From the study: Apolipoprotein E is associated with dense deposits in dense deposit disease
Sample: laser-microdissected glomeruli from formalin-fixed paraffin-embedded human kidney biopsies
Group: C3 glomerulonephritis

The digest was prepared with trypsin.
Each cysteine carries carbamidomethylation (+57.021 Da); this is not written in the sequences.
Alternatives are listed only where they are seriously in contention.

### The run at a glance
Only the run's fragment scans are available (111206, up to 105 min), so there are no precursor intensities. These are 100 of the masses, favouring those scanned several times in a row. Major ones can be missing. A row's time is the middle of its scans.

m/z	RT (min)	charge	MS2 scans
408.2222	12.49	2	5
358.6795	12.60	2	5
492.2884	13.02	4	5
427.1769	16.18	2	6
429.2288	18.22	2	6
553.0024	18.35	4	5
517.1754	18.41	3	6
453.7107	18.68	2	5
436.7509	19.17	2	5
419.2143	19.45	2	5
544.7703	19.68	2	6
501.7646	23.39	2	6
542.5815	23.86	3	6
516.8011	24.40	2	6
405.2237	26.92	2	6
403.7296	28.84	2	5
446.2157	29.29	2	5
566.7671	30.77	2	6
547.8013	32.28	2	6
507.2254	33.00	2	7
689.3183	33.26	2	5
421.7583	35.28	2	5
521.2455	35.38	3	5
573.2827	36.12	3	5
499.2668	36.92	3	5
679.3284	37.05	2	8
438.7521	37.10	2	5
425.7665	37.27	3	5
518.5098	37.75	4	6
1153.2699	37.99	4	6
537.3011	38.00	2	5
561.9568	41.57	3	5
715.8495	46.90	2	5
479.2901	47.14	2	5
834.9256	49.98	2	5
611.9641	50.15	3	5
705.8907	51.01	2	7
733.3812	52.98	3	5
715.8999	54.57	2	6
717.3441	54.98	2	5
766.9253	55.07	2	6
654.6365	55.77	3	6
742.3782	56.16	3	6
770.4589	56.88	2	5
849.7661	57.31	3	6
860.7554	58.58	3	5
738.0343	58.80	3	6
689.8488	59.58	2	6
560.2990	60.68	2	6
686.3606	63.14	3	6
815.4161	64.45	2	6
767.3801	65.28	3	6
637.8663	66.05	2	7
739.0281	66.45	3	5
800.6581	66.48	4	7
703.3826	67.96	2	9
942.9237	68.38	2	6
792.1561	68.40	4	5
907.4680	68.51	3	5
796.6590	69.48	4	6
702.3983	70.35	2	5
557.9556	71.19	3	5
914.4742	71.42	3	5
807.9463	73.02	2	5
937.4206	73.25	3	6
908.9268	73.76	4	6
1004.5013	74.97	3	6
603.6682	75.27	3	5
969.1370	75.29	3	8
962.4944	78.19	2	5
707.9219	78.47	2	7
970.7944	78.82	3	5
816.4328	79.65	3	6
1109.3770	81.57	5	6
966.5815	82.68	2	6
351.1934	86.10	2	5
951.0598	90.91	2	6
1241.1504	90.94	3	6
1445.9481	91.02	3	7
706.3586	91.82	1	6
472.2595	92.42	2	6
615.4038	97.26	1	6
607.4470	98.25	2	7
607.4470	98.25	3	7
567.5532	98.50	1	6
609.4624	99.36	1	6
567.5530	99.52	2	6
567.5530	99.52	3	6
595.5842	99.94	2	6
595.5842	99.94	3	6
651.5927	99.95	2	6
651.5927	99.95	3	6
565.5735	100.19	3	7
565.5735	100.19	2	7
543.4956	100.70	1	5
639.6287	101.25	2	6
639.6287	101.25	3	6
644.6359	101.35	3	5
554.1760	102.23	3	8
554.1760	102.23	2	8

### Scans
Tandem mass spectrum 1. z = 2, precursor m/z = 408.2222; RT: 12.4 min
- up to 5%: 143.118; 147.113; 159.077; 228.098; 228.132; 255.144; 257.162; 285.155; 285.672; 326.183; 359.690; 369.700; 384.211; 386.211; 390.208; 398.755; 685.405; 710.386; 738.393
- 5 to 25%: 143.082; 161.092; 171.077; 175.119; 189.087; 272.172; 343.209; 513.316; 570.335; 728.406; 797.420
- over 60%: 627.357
Likeliest peptide: STGGK(+42.01)APR (strong, 90%)
Protein: Histone H3.3 (H3-3A, P84243) (or a close relative)
Ion assignments: 143.118 is imm K(ac) | 159.077 is internal-TG | 161.092 is a(2) | 171.077 is b(2)-H2O | 175.119 is y(1) | 189.087 is b(2) | 228.098 is b(3)-H2O | 228.132 is internal-GK(+42.01) | 255.144 is y(2)-NH3 | 257.162 is y(4)++ | 272.172 is y(2) | 285.155 is internal-GGK(+42.01) | 285.672 is y(5)++ | 326.183 is y(3)-NH3 | 343.209 is y(3) | 513.316 is y(4) | 570.335 is y(5) | 627.357 is y(6) | 728.406 is y(7)

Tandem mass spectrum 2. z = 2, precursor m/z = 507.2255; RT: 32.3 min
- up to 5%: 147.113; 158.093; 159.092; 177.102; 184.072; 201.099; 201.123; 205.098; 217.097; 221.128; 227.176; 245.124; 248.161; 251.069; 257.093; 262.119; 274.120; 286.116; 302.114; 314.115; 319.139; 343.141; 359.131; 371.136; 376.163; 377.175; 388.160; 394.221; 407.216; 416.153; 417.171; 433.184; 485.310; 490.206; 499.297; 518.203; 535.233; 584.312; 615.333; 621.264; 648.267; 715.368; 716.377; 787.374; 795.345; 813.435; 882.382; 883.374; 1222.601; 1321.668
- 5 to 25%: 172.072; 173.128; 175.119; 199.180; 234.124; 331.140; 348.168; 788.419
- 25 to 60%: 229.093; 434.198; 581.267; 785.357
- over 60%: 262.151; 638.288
Likeliest peptide: GGNFGFGDSR (very strong, 99%)
Protein: Heterogeneous nuclear ribonucleoproteins A2/B1 (HNRNPA2B1, P22626)
Ion assignments: 158.093 is y(1)-NH3 | 172.072 is internal-GN | 175.119 is y(1) | 177.102 is internal-FG-CO | 201.099 is a(3) | 205.098 is internal-FG | 229.093 is b(3) | 234.124 is internal-NF-CO | 245.124 is y(2)-NH3 | 262.119 is internal-NF | 262.151 is y(2) | 319.139 is internal-GNF | 348.168 is a(4) | 359.131 is b(4)-NH3 | 376.163 is b(4) | 377.175 is y(3) | 416.153 is b(5)-NH3 | 417.171 is y(4)-NH3 | 433.184 is b(5) | 434.198 is y(4) | 581.267 is y(5) | 621.264 is y(6)-NH3 | 638.288 is y(6) | 785.357 is y(7) | 882.382 is y(8)-NH3

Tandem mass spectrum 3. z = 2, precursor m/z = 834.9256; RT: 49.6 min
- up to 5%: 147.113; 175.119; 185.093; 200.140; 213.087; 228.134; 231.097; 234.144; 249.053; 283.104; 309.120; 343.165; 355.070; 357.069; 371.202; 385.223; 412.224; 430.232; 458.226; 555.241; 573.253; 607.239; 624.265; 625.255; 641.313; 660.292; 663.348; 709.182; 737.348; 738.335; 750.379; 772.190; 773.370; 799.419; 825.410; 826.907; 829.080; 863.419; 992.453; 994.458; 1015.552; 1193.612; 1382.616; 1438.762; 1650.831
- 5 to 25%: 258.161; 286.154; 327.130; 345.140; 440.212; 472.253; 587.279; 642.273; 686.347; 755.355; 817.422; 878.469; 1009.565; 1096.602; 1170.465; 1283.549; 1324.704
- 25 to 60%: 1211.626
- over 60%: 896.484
Likeliest peptide: ETNLDSLPLVDTHSK (very strong, 99%)
Protein: Vimentin (VIM, P08670)
Ion assignments: 147.113 is y(1) | 200.140 is internal-NL-CO | 213.087 is b(2)-H2O | 228.134 is internal-NL | 231.097 is b(2) | 234.144 is y(2) | 327.130 is b(3)-H2O | 345.140 is b(3) | 371.202 is y(3) | 430.232 is a(4) | 440.212 is b(4)-H2O | 458.226 is b(4) | 472.253 is y(4) | 555.241 is b(5)-H2O | 573.253 is b(5) | 587.279 is y(5) | 642.273 is b(6)-H2O | 660.292 is b(6) | 663.348 is internal-PLVDTH | 686.347 is y(6) | 755.355 is b(7)-H2O | 773.370 is b(7) | 799.419 is y(7) | 878.469 is y(8)-H2O | 896.484 is y(8) | 1009.565 is y(9) | 1096.602 is y(10) | 1193.612 is y(11)-H2O | 1211.626 is y(11) | 1324.704 is y(12) | 1438.762 is y(13)
Likely co-fragmented peptide: WVVIGDENYGEGSSR [z=2] - 175.119 is y(1) | 286.154 is b(2) | 385.223 is b(3) | 1170.465 is y(11) | 1283.549 is y(12) | 1382.616 is y(13)

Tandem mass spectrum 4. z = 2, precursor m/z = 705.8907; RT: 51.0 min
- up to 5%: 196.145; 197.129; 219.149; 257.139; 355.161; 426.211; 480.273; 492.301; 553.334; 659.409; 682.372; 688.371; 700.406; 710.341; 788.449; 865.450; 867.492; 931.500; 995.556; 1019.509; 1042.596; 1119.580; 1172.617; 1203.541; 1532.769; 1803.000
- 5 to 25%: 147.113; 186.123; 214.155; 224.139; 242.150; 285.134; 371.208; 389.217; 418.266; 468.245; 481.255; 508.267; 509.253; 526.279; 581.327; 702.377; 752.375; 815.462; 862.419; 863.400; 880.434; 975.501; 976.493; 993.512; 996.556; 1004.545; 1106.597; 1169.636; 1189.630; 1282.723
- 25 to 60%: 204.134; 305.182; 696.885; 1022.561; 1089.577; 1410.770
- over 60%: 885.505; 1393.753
Likeliest peptide: QLFHPEQLITGK (strong, 85%) / QIFHPEQLITGK (very weak, 10%)
Leucine and isoleucine cannot be told apart here.
Protein: Tubulin alpha-1A chain (TUBA1A, Q71U36) (or a close relative)
Ion assignments (best match): 147.113 is y(1) | 186.123 is y(2)-H2O | 204.134 is y(2) | 214.155 is a(2) | 224.139 is b(2)-H2O | 242.150 is b(2) | 257.139 is internal-FH-CO | 285.134 is internal-FH | 305.182 is y(3) | 355.161 is internal-PEQ | 371.208 is b(3)-H2O | 389.217 is b(3) | 418.266 is y(4) | 468.245 is internal-PEQL | 508.267 is b(4)-H2O | 509.253 is b(4)-NH3 | 526.279 is b(4) | 581.327 is internal-PEQLI | 659.409 is y(6) | 696.885 is parent-H2O++ | 752.375 is b(6) | 788.449 is y(7) | 862.419 is b(7)-H2O | 863.400 is b(7)-NH3 | 867.492 is y(8)-H2O | 880.434 is b(7) | 885.505 is y(8) | 975.501 is b(8)-H2O | 976.493 is b(8)-NH3 | 993.512 is b(8) | 1004.545 is y(9)-H2O | 1022.561 is y(9) | 1089.577 is b(9)-NH3 | 1106.597 is b(9) | 1169.636 is y(10) | 1189.630 is b(10)-H2O | 1282.723 is y(11) | 1410.770 is parent

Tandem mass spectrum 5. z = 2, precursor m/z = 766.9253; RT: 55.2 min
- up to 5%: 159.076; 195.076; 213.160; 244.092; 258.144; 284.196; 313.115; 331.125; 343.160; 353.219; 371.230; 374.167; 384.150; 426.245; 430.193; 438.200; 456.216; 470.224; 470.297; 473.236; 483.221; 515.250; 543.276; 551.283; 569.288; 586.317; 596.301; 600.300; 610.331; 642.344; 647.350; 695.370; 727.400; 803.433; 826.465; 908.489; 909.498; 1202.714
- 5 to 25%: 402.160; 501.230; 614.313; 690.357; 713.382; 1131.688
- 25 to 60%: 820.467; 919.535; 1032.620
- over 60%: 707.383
Likeliest peptide: AGDSAVLVLPPSPGPR (very strong, 99%)
Protein: PDZ and LIM domain protein 2 (PDLIM2, Q96JY6)
Ion assignments: 159.076 is internal-SA | 213.160 is internal-VL | 244.092 is b(3) | 258.144 is internal-SAV | 284.196 is internal-AVL | 313.115 is b(4)-H2O | 331.125 is b(4) | 371.230 is internal-SAVL | 374.167 is a(5) | 384.150 is b(5)-H2O | 402.160 is b(5) | 426.245 is y(4) | 473.236 is a(6) | 483.221 is b(6)-H2O | 501.230 is b(6) | 586.317 is a(7) | 596.301 is b(7)-H2O | 610.331 is y(6) | 614.313 is b(7) | 690.357 is y(7)-NH3 | 695.370 is b(8)-H2O | 707.383 is y(7) | 713.382 is b(8) | 803.433 is y(8)-NH3 | 820.467 is y(8) | 826.465 is b(9) | 919.535 is y(9) | 1032.620 is y(10) | 1131.688 is y(11) | 1202.714 is y(12)

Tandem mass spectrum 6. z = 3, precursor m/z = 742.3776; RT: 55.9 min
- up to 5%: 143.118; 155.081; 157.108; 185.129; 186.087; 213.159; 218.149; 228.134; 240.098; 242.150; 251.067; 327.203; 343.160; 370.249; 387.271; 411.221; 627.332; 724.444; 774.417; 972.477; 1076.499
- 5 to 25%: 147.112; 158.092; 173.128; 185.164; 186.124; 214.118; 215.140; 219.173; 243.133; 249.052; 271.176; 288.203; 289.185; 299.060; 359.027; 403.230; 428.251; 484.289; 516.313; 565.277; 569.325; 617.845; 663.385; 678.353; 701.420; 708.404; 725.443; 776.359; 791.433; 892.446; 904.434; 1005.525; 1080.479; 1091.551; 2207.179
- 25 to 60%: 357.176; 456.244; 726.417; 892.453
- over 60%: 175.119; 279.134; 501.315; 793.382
Likeliest peptide: LGEHNIEVLEGNEQFINAAK (very strong, 99%)
Protein: Serine protease 1 (PRSS1, P07477) (or a close relative)
Ion assignments: 143.118 is a(2) | 147.112 is y(1) | 218.149 is y(2) | 271.176 is y(3)-H2O | 289.185 is y(3) | 357.176 is internal-NIE | 403.230 is y(4) | 456.244 is internal-NIEV | 516.313 is y(5) | 663.385 is y(6) | 774.417 is y(7)-NH3 | 776.359 is b(7)-NH3 | 791.433 is y(7) | 793.382 is b(7) | 892.453 is b(8) | 1005.525 is b(9) | 1091.551 is y(10)

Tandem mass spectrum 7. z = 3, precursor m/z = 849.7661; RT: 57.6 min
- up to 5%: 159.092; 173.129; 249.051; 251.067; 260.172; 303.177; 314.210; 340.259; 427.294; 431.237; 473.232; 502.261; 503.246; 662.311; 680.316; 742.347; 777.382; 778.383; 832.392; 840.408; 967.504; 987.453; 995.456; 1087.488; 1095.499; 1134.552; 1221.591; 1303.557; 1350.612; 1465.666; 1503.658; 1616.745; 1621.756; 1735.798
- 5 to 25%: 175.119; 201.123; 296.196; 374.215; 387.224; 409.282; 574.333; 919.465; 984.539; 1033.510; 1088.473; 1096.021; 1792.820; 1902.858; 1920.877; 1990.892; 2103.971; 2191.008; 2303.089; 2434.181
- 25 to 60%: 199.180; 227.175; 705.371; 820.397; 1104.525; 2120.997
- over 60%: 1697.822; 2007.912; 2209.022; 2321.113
Likeliest peptide: LLISLSQGNRDESTNVDMSLAQR (very strong, 99%)
Protein: Annexin A11 (ANXA11, P50995)
Ion assignments: 173.129 is internal-IS-CO | 175.119 is y(1) | 199.180 is a(2) | 201.123 is internal-IS | 227.175 is b(2) | 296.196 is internal-LIS-H2O | 303.177 is y(2) | 314.210 is internal-LIS | 340.259 is b(3) | 374.215 is y(3) | 409.282 is b(4)-H2O | 427.294 is b(4) | 574.333 is y(5) | 705.371 is y(6) | 820.397 is y(7) | 919.465 is y(8) | 995.456 is y(18)-H2O++ | 1033.510 is y(9) | 1104.525 is y(20)++ | 1134.552 is y(10) | 1221.591 is y(11) | 1465.666 is y(13) | 1621.756 is y(14) | 1735.798 is y(15) | 1792.820 is y(16) | 1902.858 is y(17)-H2O | 1920.877 is y(17) | 1990.892 is y(18)-NH3 | 2007.912 is y(18) | 2103.971 is y(19)-NH3 | 2120.997 is y(19) | 2191.008 is y(20)-NH3 | 2303.089 is y(21)-H2O | 2321.113 is y(21) | 2434.181 is y(22)

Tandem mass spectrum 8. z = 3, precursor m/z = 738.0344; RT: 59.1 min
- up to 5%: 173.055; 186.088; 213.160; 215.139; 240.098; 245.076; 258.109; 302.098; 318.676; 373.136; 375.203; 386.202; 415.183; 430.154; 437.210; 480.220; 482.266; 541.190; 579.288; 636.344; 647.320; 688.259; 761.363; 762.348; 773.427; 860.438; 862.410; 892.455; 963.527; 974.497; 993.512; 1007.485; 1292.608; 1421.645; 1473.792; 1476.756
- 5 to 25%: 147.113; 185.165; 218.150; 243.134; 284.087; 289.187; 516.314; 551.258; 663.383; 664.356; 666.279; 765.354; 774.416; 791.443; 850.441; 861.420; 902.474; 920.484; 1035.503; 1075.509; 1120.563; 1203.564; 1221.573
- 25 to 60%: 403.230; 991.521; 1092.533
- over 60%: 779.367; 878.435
Likeliest peptide: LGEHNIDVLEGN(+0.98)EQFINAAK (very strong, 98%)
Protein: Trypsin (P00761, Sus scrofa), a common contaminant
Ion assignments: 147.113 is y(1) | 173.055 is internal-GN(+0.98) | 185.165 is internal-VL-CO | 186.088 is internal-NA | 213.160 is internal-VL | 215.139 is internal-LE-CO | 218.150 is y(2) | 240.098 is internal-EQ-H2O | 243.134 is internal-LE | 245.076 is internal-N(+0.98)E | 258.109 is internal-EQ | 284.087 is internal-EGN(+0.98)-H2O | 289.187 is y(3) | 302.098 is internal-EGN(+0.98) | 373.136 is internal-N(+0.98)EQ | 375.203 is internal-FIN | 386.202 is y(4)-NH3 | 403.230 is y(4) | 415.183 is internal-LEGN(+0.98) | 430.154 is internal-GN(+0.98)EQ | 437.210 is b(4) | 480.220 is internal-HNID | 516.314 is y(5) | 551.258 is b(5) | 647.320 is b(6)-NH3 | 663.383 is y(6) | 761.363 is b(7)-H2O | 762.348 is b(7)-NH3 | 774.416 is y(7)-NH3 | 779.367 is b(7) | 791.443 is y(7) | 850.441 is a(8) | 878.435 is b(8) | 902.474 is y(8)-H2O | 920.484 is y(8) | 963.527 is a(9) | 974.497 is b(9)-NH3 | 991.521 is b(9) | 1035.503 is y(9) | 1075.509 is y(10)-NH3 | 1092.533 is y(10) | 1120.563 is b(10) | 1203.564 is y(11)-H2O | 1221.573 is y(11) | 1292.608 is b(12) | 1421.645 is b(13)

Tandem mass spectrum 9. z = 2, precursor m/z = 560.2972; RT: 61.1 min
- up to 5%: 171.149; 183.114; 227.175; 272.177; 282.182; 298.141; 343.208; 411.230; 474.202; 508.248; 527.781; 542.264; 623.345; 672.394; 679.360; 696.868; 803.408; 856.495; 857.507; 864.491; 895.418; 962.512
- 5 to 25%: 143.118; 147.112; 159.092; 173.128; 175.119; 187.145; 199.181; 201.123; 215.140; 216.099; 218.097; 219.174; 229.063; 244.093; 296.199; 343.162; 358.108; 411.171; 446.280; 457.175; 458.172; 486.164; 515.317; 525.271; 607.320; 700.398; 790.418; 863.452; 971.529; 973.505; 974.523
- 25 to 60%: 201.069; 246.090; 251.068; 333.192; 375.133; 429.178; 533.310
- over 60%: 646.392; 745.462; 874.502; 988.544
Likeliest peptide: MNEVISLWK (very strong, 99%)
Protein: Spectrin alpha chain, non-erythrocytic 1 (SPTAN1, Q13813)
Ion assignments: 147.112 is y(1) | 159.092 is imm W | 173.128 is internal-IS-CO | 183.114 is internal-IS-H2O | 201.123 is internal-IS | 216.099 is internal-NE-CO | 218.097 is a(2) | 229.063 is b(2)-NH3 | 244.093 is internal-NE | 246.090 is b(2) | 333.192 is y(2) | 343.162 is internal-NEV | 358.108 is b(3)-NH3 | 375.133 is b(3) | 446.280 is y(3) | 457.175 is b(4)-NH3 | 474.202 is b(4) | 533.310 is y(4) | 646.392 is y(5) | 745.462 is y(6) | 856.495 is y(7)-H2O | 874.502 is y(7) | 988.544 is y(8)

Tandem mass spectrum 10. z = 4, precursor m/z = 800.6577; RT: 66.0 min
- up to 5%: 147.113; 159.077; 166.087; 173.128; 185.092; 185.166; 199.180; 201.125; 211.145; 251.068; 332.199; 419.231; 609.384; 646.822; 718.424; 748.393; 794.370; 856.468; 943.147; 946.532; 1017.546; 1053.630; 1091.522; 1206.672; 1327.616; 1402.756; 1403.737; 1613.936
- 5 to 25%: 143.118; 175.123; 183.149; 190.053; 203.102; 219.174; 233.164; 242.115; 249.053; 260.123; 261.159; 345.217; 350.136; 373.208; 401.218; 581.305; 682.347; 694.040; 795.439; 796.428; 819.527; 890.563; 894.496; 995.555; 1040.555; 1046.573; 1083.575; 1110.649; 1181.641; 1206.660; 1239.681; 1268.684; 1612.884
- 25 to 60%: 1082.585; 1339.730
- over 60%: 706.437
Likeliest peptide: TTGIVM(+15.99)DSGDGVTHTVPIYEGYALPHAILR (strong, 90%)
Protein: Actin, cytoplasmic 2 (ACTG1, P63261) (or a close relative)
Ion assignments: 185.092 is b(2)-H2O | 203.102 is b(2) | 242.115 is b(3)-H2O | 260.123 is b(3) | 350.136 is internal-YEG | 373.208 is b(4) | 609.384 is y(5) | 706.437 is y(6) | 794.370 is b(16)++ | 819.527 is y(7) | 856.468 is y(15)++ | 890.563 is y(8) | 943.147 is y(26)+++ | 1017.546 is y(18)-NH3++ | 1053.630 is y(9) | 1110.649 is y(10) | 1239.681 is y(11) | 1402.756 is y(12) | 1612.884 is y(14)

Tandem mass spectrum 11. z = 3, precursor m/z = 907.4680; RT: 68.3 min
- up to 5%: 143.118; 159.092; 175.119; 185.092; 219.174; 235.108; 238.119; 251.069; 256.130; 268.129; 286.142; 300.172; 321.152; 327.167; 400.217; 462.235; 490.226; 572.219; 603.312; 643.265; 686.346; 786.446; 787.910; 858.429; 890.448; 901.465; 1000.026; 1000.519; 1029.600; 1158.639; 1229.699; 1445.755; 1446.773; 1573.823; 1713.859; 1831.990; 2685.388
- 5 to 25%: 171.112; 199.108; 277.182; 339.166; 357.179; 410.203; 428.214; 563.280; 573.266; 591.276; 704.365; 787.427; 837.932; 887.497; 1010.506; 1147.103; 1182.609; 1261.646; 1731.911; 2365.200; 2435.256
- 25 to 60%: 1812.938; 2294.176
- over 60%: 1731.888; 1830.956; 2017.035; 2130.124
Likeliest peptide: TPSAAYLWVGTGASEAEK(+14.02)TGAQELLR (strong, 90%)
Protein: Gelsolin (GSN, P06396)
Ion assignments: 159.092 is imm W | 171.112 is a(2) | 175.119 is y(1) | 185.092 is internal-PS | 199.108 is b(2) | 235.108 is internal-AY | 238.119 is internal-PSA-H2O | 256.130 is internal-PSA | 268.129 is b(3)-H2O | 286.142 is b(3) | 300.172 is internal-LW | 327.167 is internal-PSAA | 339.166 is b(4)-H2O | 357.179 is b(4) | 400.217 is a(5) | 410.203 is b(5)-H2O | 428.214 is b(5) | 490.226 is internal-PSAAY | 563.280 is a(6) | 573.266 is b(6)-H2O | 591.276 is b(6) | 603.312 is internal-PSAAYL | 686.346 is b(7)-H2O | 704.365 is b(7) | 786.446 is y(7) | 787.427 is y(15)++ | 837.932 is y(16)++ | 887.497 is y(8) | 890.448 is b(8) | 901.465 is parent-H2O+++ | 1000.026 is y(19)-H2O++ | 1000.519 is y(19)-NH3++ | 1029.600 is y(9) | 1147.103 is y(21)++ | 1158.639 is y(10) | 1182.609 is y(22)++ | 1229.699 is y(11) | 1261.646 is y(24)++ | 1445.755 is y(13) | 1573.823 is y(15) | 1713.859 is y(17)-H2O | 1731.888 is y(17) | 1812.938 is y(18)-H2O | 1830.956 is y(18) | 2017.035 is y(19) | 2130.124 is y(20) | 2435.256 is y(23)

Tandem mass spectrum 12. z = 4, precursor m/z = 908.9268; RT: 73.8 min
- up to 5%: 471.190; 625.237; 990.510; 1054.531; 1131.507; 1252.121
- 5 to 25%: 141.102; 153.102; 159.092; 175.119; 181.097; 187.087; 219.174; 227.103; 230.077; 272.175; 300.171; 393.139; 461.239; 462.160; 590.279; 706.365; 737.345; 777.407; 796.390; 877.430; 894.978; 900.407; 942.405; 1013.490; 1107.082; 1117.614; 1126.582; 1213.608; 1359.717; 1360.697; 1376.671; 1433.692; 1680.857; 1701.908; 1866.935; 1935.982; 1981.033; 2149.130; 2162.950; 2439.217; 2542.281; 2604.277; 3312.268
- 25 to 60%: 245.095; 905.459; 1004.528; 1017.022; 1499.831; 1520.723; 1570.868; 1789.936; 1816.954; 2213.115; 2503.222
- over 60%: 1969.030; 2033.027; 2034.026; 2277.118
Likeliest peptide: NDYSYWLSTPEPM(+15.99)PM(+15.99)SMAPITGENIRPFISR (strong, 85%)
Protein: Collagen alpha-1(IV) chain (COL4A1, P02462)
Ion assignments: 159.092 is imm W | 175.119 is y(1) | 230.077 is b(2) | 393.139 is b(3) | 462.160 is b(4)-H2O | 471.190 is internal-PEPM(+15.99) | 894.978 is y(16)++ | 942.405 is b(7) | 1017.022 is y(18)++ | 1252.121 is y(22)++ | 1499.831 is y(13) | 1570.868 is y(14) | 1701.908 is y(15) | 1935.982 is y(17) | 1969.030 is y(18)-CH4SO | 2033.027 is y(18) | 2034.026 is y(18) M+1 | 2213.115 is y(20)-CH4SO | 2277.118 is y(20) | 2439.217 is y(22)-CH4SO | 2503.222 is y(22) | 2604.277 is y(23)

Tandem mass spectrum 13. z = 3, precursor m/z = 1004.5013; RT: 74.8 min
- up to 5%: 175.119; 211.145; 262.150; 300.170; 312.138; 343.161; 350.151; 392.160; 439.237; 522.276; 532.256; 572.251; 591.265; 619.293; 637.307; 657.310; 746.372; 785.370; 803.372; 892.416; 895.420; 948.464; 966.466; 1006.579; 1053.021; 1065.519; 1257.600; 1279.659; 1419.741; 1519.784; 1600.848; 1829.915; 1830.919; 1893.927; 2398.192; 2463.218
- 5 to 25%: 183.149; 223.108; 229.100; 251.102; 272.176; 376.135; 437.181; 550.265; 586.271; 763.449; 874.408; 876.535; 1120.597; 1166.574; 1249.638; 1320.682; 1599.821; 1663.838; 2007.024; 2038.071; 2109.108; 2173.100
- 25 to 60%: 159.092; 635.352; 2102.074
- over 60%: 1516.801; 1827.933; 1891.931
Likeliest peptide: SYWLSTTAPLPMM(+15.99)PVAEDEIKPYISR (strong, 95%)
Protein: Collagen alpha-2(IV) chain (COL4A2, P08572)
Ion assignments: 159.092 is imm W | 175.119 is y(1) | 183.149 is internal-PL-CO | 211.145 is internal-PL | 223.108 is a(2) | 229.100 is internal-PM | 251.102 is b(2) | 262.150 is y(2) | 272.176 is internal-WL-CO | 300.170 is internal-WL | 350.151 is internal-YW | 376.135 is internal-PMM(+15.99) | 437.181 is b(3) | 439.237 is internal-PLPM | 532.256 is b(4)-H2O | 550.265 is b(4) | 586.271 is internal-PLPMM(+15.99) | 619.293 is b(5)-H2O | 635.352 is y(5) | 637.307 is b(5) | 763.449 is y(6) | 876.535 is y(7) | 892.416 is b(8)-H2O | 1120.597 is y(9) | 1249.638 is y(10) | 1279.659 is y(23)-NH3++ | 1320.682 is y(11) | 1419.741 is y(12) | 1516.801 is y(13) | 1663.838 is y(14) | 1827.933 is y(16)-CH4SO | 2038.071 is y(18)-CH4SO | 2102.074 is y(18) | 2109.108 is y(19)-CH4SO | 2173.100 is y(19)

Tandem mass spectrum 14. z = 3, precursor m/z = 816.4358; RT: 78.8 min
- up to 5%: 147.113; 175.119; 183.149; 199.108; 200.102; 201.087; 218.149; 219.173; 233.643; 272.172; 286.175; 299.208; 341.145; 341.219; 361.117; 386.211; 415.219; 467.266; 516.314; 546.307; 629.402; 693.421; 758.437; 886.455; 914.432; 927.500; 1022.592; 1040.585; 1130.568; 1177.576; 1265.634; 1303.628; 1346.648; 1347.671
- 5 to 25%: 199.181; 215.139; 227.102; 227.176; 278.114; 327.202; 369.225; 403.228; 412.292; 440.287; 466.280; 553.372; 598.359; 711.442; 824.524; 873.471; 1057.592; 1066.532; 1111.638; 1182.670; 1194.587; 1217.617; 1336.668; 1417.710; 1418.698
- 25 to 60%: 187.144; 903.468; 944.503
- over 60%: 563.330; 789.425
Likeliest peptide: ILGGVISAISEAAAQYNPEPPPPR (very strong, 99%)
Protein: Calpain small subunit 1 (CAPNS1, P04632)
Ion assignments: 175.119 is y(1) | 199.108 is internal-PE-CO | 199.181 is a(2) | 200.102 is internal-AQ | 201.087 is internal-EA | 227.102 is internal-PE | 227.176 is b(2) | 233.643 is y(4)++ | 272.172 is y(2) | 278.114 is internal-YN | 327.202 is internal-LGGV | 341.145 is internal-NPE | 341.219 is b(4) | 369.225 is y(3) | 386.211 is y(7)-H2O++ | 412.292 is a(5) | 440.287 is b(5) | 466.280 is y(4) | 546.307 is y(5)-NH3 | 553.372 is b(6) | 563.330 is y(5) | 711.442 is b(8) | 789.425 is y(7) | 824.524 is b(9) | 903.468 is y(8) | 1022.592 is b(11)-H2O | 1066.532 is y(9) | 1111.638 is b(12) | 1177.576 is y(10)-NH3 | 1182.670 is b(13) | 1194.587 is y(10) | 1265.634 is y(11) | 1336.668 is y(12)
Likely co-fragmented peptide: TIAECLADELINAAK [z=2] - 147.113 is y(1) | 215.139 is b(2) | 218.149 is y(2) | 286.175 is b(3) | 403.228 is y(4) | 415.219 is b(4) | 516.314 is y(5) | 629.402 is y(6) | 758.437 is y(7) | 873.471 is y(8) | 944.503 is y(9) | 1057.592 is y(10) | 1217.617 is y(11)

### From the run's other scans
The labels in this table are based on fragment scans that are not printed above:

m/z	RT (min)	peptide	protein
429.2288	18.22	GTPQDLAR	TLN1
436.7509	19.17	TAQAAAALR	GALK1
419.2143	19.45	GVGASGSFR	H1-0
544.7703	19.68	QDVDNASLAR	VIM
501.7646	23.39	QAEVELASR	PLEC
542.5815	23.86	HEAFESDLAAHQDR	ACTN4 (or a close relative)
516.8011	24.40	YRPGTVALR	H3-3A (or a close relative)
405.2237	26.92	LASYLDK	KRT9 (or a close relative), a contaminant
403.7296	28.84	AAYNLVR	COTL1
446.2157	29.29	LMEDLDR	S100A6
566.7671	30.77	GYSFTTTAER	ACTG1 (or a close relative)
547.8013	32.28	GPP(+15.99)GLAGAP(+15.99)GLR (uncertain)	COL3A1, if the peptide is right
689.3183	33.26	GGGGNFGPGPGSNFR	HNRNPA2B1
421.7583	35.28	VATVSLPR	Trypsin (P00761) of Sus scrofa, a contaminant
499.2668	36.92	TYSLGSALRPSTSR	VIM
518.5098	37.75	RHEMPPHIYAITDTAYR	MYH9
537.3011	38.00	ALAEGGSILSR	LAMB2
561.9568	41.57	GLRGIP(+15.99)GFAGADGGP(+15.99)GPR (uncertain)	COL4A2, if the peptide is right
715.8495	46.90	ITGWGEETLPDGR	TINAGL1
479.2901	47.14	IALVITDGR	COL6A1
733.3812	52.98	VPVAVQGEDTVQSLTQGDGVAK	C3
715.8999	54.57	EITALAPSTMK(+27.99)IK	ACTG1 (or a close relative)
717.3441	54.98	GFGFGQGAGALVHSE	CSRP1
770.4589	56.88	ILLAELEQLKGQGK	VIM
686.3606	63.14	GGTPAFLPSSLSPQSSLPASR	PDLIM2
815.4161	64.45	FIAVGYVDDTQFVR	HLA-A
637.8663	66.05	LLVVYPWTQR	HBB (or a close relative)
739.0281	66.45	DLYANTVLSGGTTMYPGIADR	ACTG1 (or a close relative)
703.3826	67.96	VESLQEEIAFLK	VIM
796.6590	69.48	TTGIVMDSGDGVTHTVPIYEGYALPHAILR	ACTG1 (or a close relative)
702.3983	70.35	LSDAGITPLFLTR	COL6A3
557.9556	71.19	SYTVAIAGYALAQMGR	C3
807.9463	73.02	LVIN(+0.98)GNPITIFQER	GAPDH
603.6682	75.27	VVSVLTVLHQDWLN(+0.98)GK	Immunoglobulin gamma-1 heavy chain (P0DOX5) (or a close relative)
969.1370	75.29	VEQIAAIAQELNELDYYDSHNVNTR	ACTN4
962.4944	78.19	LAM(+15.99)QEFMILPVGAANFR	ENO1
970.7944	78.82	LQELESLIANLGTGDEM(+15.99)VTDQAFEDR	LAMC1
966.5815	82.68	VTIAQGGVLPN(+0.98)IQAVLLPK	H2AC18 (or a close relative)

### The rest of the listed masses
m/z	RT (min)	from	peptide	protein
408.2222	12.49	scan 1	STGGK(+42.01)APR	H3-3A (or a close relative)
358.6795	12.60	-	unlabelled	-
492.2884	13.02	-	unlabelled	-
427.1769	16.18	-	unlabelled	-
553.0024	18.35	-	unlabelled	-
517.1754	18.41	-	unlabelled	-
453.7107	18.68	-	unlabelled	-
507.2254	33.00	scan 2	GGNFGFGDSR	HNRNPA2B1
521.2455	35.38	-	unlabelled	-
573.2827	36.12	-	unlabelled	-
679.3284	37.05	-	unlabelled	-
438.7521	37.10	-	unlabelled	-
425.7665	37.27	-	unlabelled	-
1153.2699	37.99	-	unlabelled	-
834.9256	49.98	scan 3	ETNLDSLPLVDTHSK	VIM
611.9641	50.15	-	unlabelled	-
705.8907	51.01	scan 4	QLFHPEQLITGK	TUBA1A (or a close relative)
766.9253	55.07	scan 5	AGDSAVLVLPPSPGPR	PDLIM2
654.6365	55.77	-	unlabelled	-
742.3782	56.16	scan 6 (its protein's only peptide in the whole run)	LGEHNIEVLEGNEQFINAAK	PRSS1 (or a close relative) (rests on one peptide)
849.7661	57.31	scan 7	LLISLSQGNRDESTNVDMSLAQR	ANXA11
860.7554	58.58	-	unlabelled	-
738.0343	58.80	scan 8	LGEHNIDVLEGN(+0.98)EQFINAAK	Trypsin (P00761) of Sus scrofa, a contaminant
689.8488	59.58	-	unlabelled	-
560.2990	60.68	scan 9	MNEVISLWK	SPTAN1
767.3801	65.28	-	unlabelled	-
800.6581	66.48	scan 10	TTGIVM(+15.99)DSGDGVTHTVPIYEGYALPHAILR	ACTG1 (or a close relative)
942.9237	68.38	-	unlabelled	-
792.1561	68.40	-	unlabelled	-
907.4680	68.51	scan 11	TPSAAYLWVGTGASEAEK(+14.02)TGAQELLR	GSN
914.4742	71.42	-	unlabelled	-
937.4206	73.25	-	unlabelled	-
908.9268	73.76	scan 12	NDYSYWLSTPEPM(+15.99)PM(+15.99)SMAPITGENIRPFISR	COL4A1
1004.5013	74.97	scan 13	SYWLSTTAPLPMM(+15.99)PVAEDEIKPYISR	COL4A2
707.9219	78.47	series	likely a PEG-type polymer or detergent, one of a series with steps of C2H4O	-
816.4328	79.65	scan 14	ILGGVISAISEAAAQYNPEPPPPR	CAPNS1
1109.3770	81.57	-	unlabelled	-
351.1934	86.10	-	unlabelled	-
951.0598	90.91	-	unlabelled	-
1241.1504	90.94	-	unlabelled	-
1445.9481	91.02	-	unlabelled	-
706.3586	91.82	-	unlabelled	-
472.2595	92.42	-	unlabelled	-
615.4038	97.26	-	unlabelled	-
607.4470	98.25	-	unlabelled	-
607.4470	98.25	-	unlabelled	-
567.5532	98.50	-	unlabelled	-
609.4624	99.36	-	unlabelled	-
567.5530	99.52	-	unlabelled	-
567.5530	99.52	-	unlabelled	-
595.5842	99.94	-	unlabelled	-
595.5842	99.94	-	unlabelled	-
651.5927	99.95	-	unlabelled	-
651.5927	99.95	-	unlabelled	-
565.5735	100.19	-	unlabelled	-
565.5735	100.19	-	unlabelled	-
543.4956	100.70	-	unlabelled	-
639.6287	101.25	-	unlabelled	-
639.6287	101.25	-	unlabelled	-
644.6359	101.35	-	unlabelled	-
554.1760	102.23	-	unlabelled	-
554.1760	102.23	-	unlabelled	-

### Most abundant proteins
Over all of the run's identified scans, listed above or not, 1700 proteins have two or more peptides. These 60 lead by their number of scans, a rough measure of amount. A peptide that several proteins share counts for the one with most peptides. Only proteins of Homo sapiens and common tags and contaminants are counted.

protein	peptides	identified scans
Myosin-9 (MYH9, P35579)	190	476
Vimentin (VIM, P08670)	108	471
Basement membrane-specific heparan sulfate proteoglycan core protein (HSPG2, P98160)	188	440
Actin, cytoplasmic 2 (ACTG1, P63261)	83	438
Alpha-actinin-4 (ACTN4, O43707)	120	424
Plectin (PLEC, Q15149)	251	376
Collagen alpha-3(VI) chain (COL6A3, P12111)	132	303
Talin-1 (TLN1, Q9Y490)	145	289
Laminin subunit alpha-5 (LAMA5, O15230)	127	283
Filamin-A (FLNA, P21333)	132	277
Laminin subunit beta-2 (LAMB2, P55268)	111	254
Neuroblast differentiation-associated protein AHNAK (AHNAK, Q09666)	188	250
Spectrin beta chain, non-erythrocytic 1 (SPTBN1, Q01082)	140	243
Spectrin alpha chain, non-erythrocytic 1 (SPTAN1, Q13813)	142	231
Fibronectin (FN1, P02751)	103	223
Prelamin-A/C (LMNA, P02545)	88	216
Complement C3 (C3, P01024)	85	214
Albumin (ALB, P02768)	76	213
Nestin (NES, P48681)	96	180
Vinculin (VCL, P18206)	86	170
Laminin subunit gamma-1 (LAMC1, P11047)	78	159
Fibrillin-1 (FBN1, P35555)	86	157
Agrin (AGRN, O00468)	77	156
Keratin, type II cytoskeletal 1 (KRT1, P04264), a common contaminant	65	156
Myosin-10 (MYH10, P35580)	92	146
Nidogen-1 (NID1, P14543)	56	131
PDZ and LIM domain protein 2 (PDLIM2, Q96JY6)	33	131
Isoform 2 of Synaptopodin (SYNPO, Q8N3V7-2)	50	121
Histone H2B type 1-H (H2BC9, Q93079) (or a close relative)	26	109
Glyceraldehyde-3-phosphate dehydrogenase (GAPDH, P04406)	32	108
Histone H4 (H4C1, P62805)	28	107
Hemoglobin subunit beta (HBB, P68871)	22	106
Tubulin beta chain (TUBB, P07437)	38	105
Hemoglobin subunit alpha (HBA1, P69905)	21	105
Lactotransferrin (LTF, P02788)	53	103
Annexin A2 (ANXA2, P07355)	40	102
Histone H2A type 2-A (H2AC18, Q6FI13) (or a close relative)	20	94
Myeloperoxidase (MPO, P05164)	45	93
Gelsolin (GSN, P06396)	43	92
Keratin, type I cytoskeletal 9 (KRT9, P35527), a common contaminant	35	92
Tight junction protein 1 (TJP1, Q07157)	57	91
Collagen alpha-1(VI) chain (COL6A1, P12109)	38	89
Moesin (MSN, P26038)	42	86
Keratin, type I cytoskeletal 10 (KRT10, P13645), a common contaminant	35	86
Trypsin (P00761, Sus scrofa), a common contaminant	23	85
Clathrin heavy chain 1 (CLTC, Q00610)	54	83
Heat shock 70 kDa protein 1A (HSPA1A, P0DMV8)	37	83
Heterogeneous nuclear ribonucleoproteins A2/B1 (HNRNPA2B1, P22626)	29	82
Unconventional myosin-Ic (MYO1C, O00159)	52	81
Ras GTPase-activating-like protein IQGAP2 (IQGAP2, Q13576)	54	78
Annexin A1 (ANXA1, P04083)	29	78
Tubulin alpha-1A chain (TUBA1A, Q71U36) (or a close relative)	27	78
Collagen alpha-2(IV) chain (COL4A2, P08572)	28	75
LIM domain only protein 7 (LMO7, Q8WWI1)	48	74
Tropomyosin alpha-4 chain (TPM4, P67936)	29	73
Cytoplasmic dynein 1 heavy chain 1 (DYNC1H1, Q14204)	59	70
Pyruvate kinase PKM (PKM, P14618)	30	70
Heterogeneous nuclear ribonucleoprotein M (HNRNPM, P52272)	36	69
Heterogeneous nuclear ribonucleoprotein K (HNRNPK, P61978)	28	69
Tensin-1 (TNS1, Q9HBL0)	48	67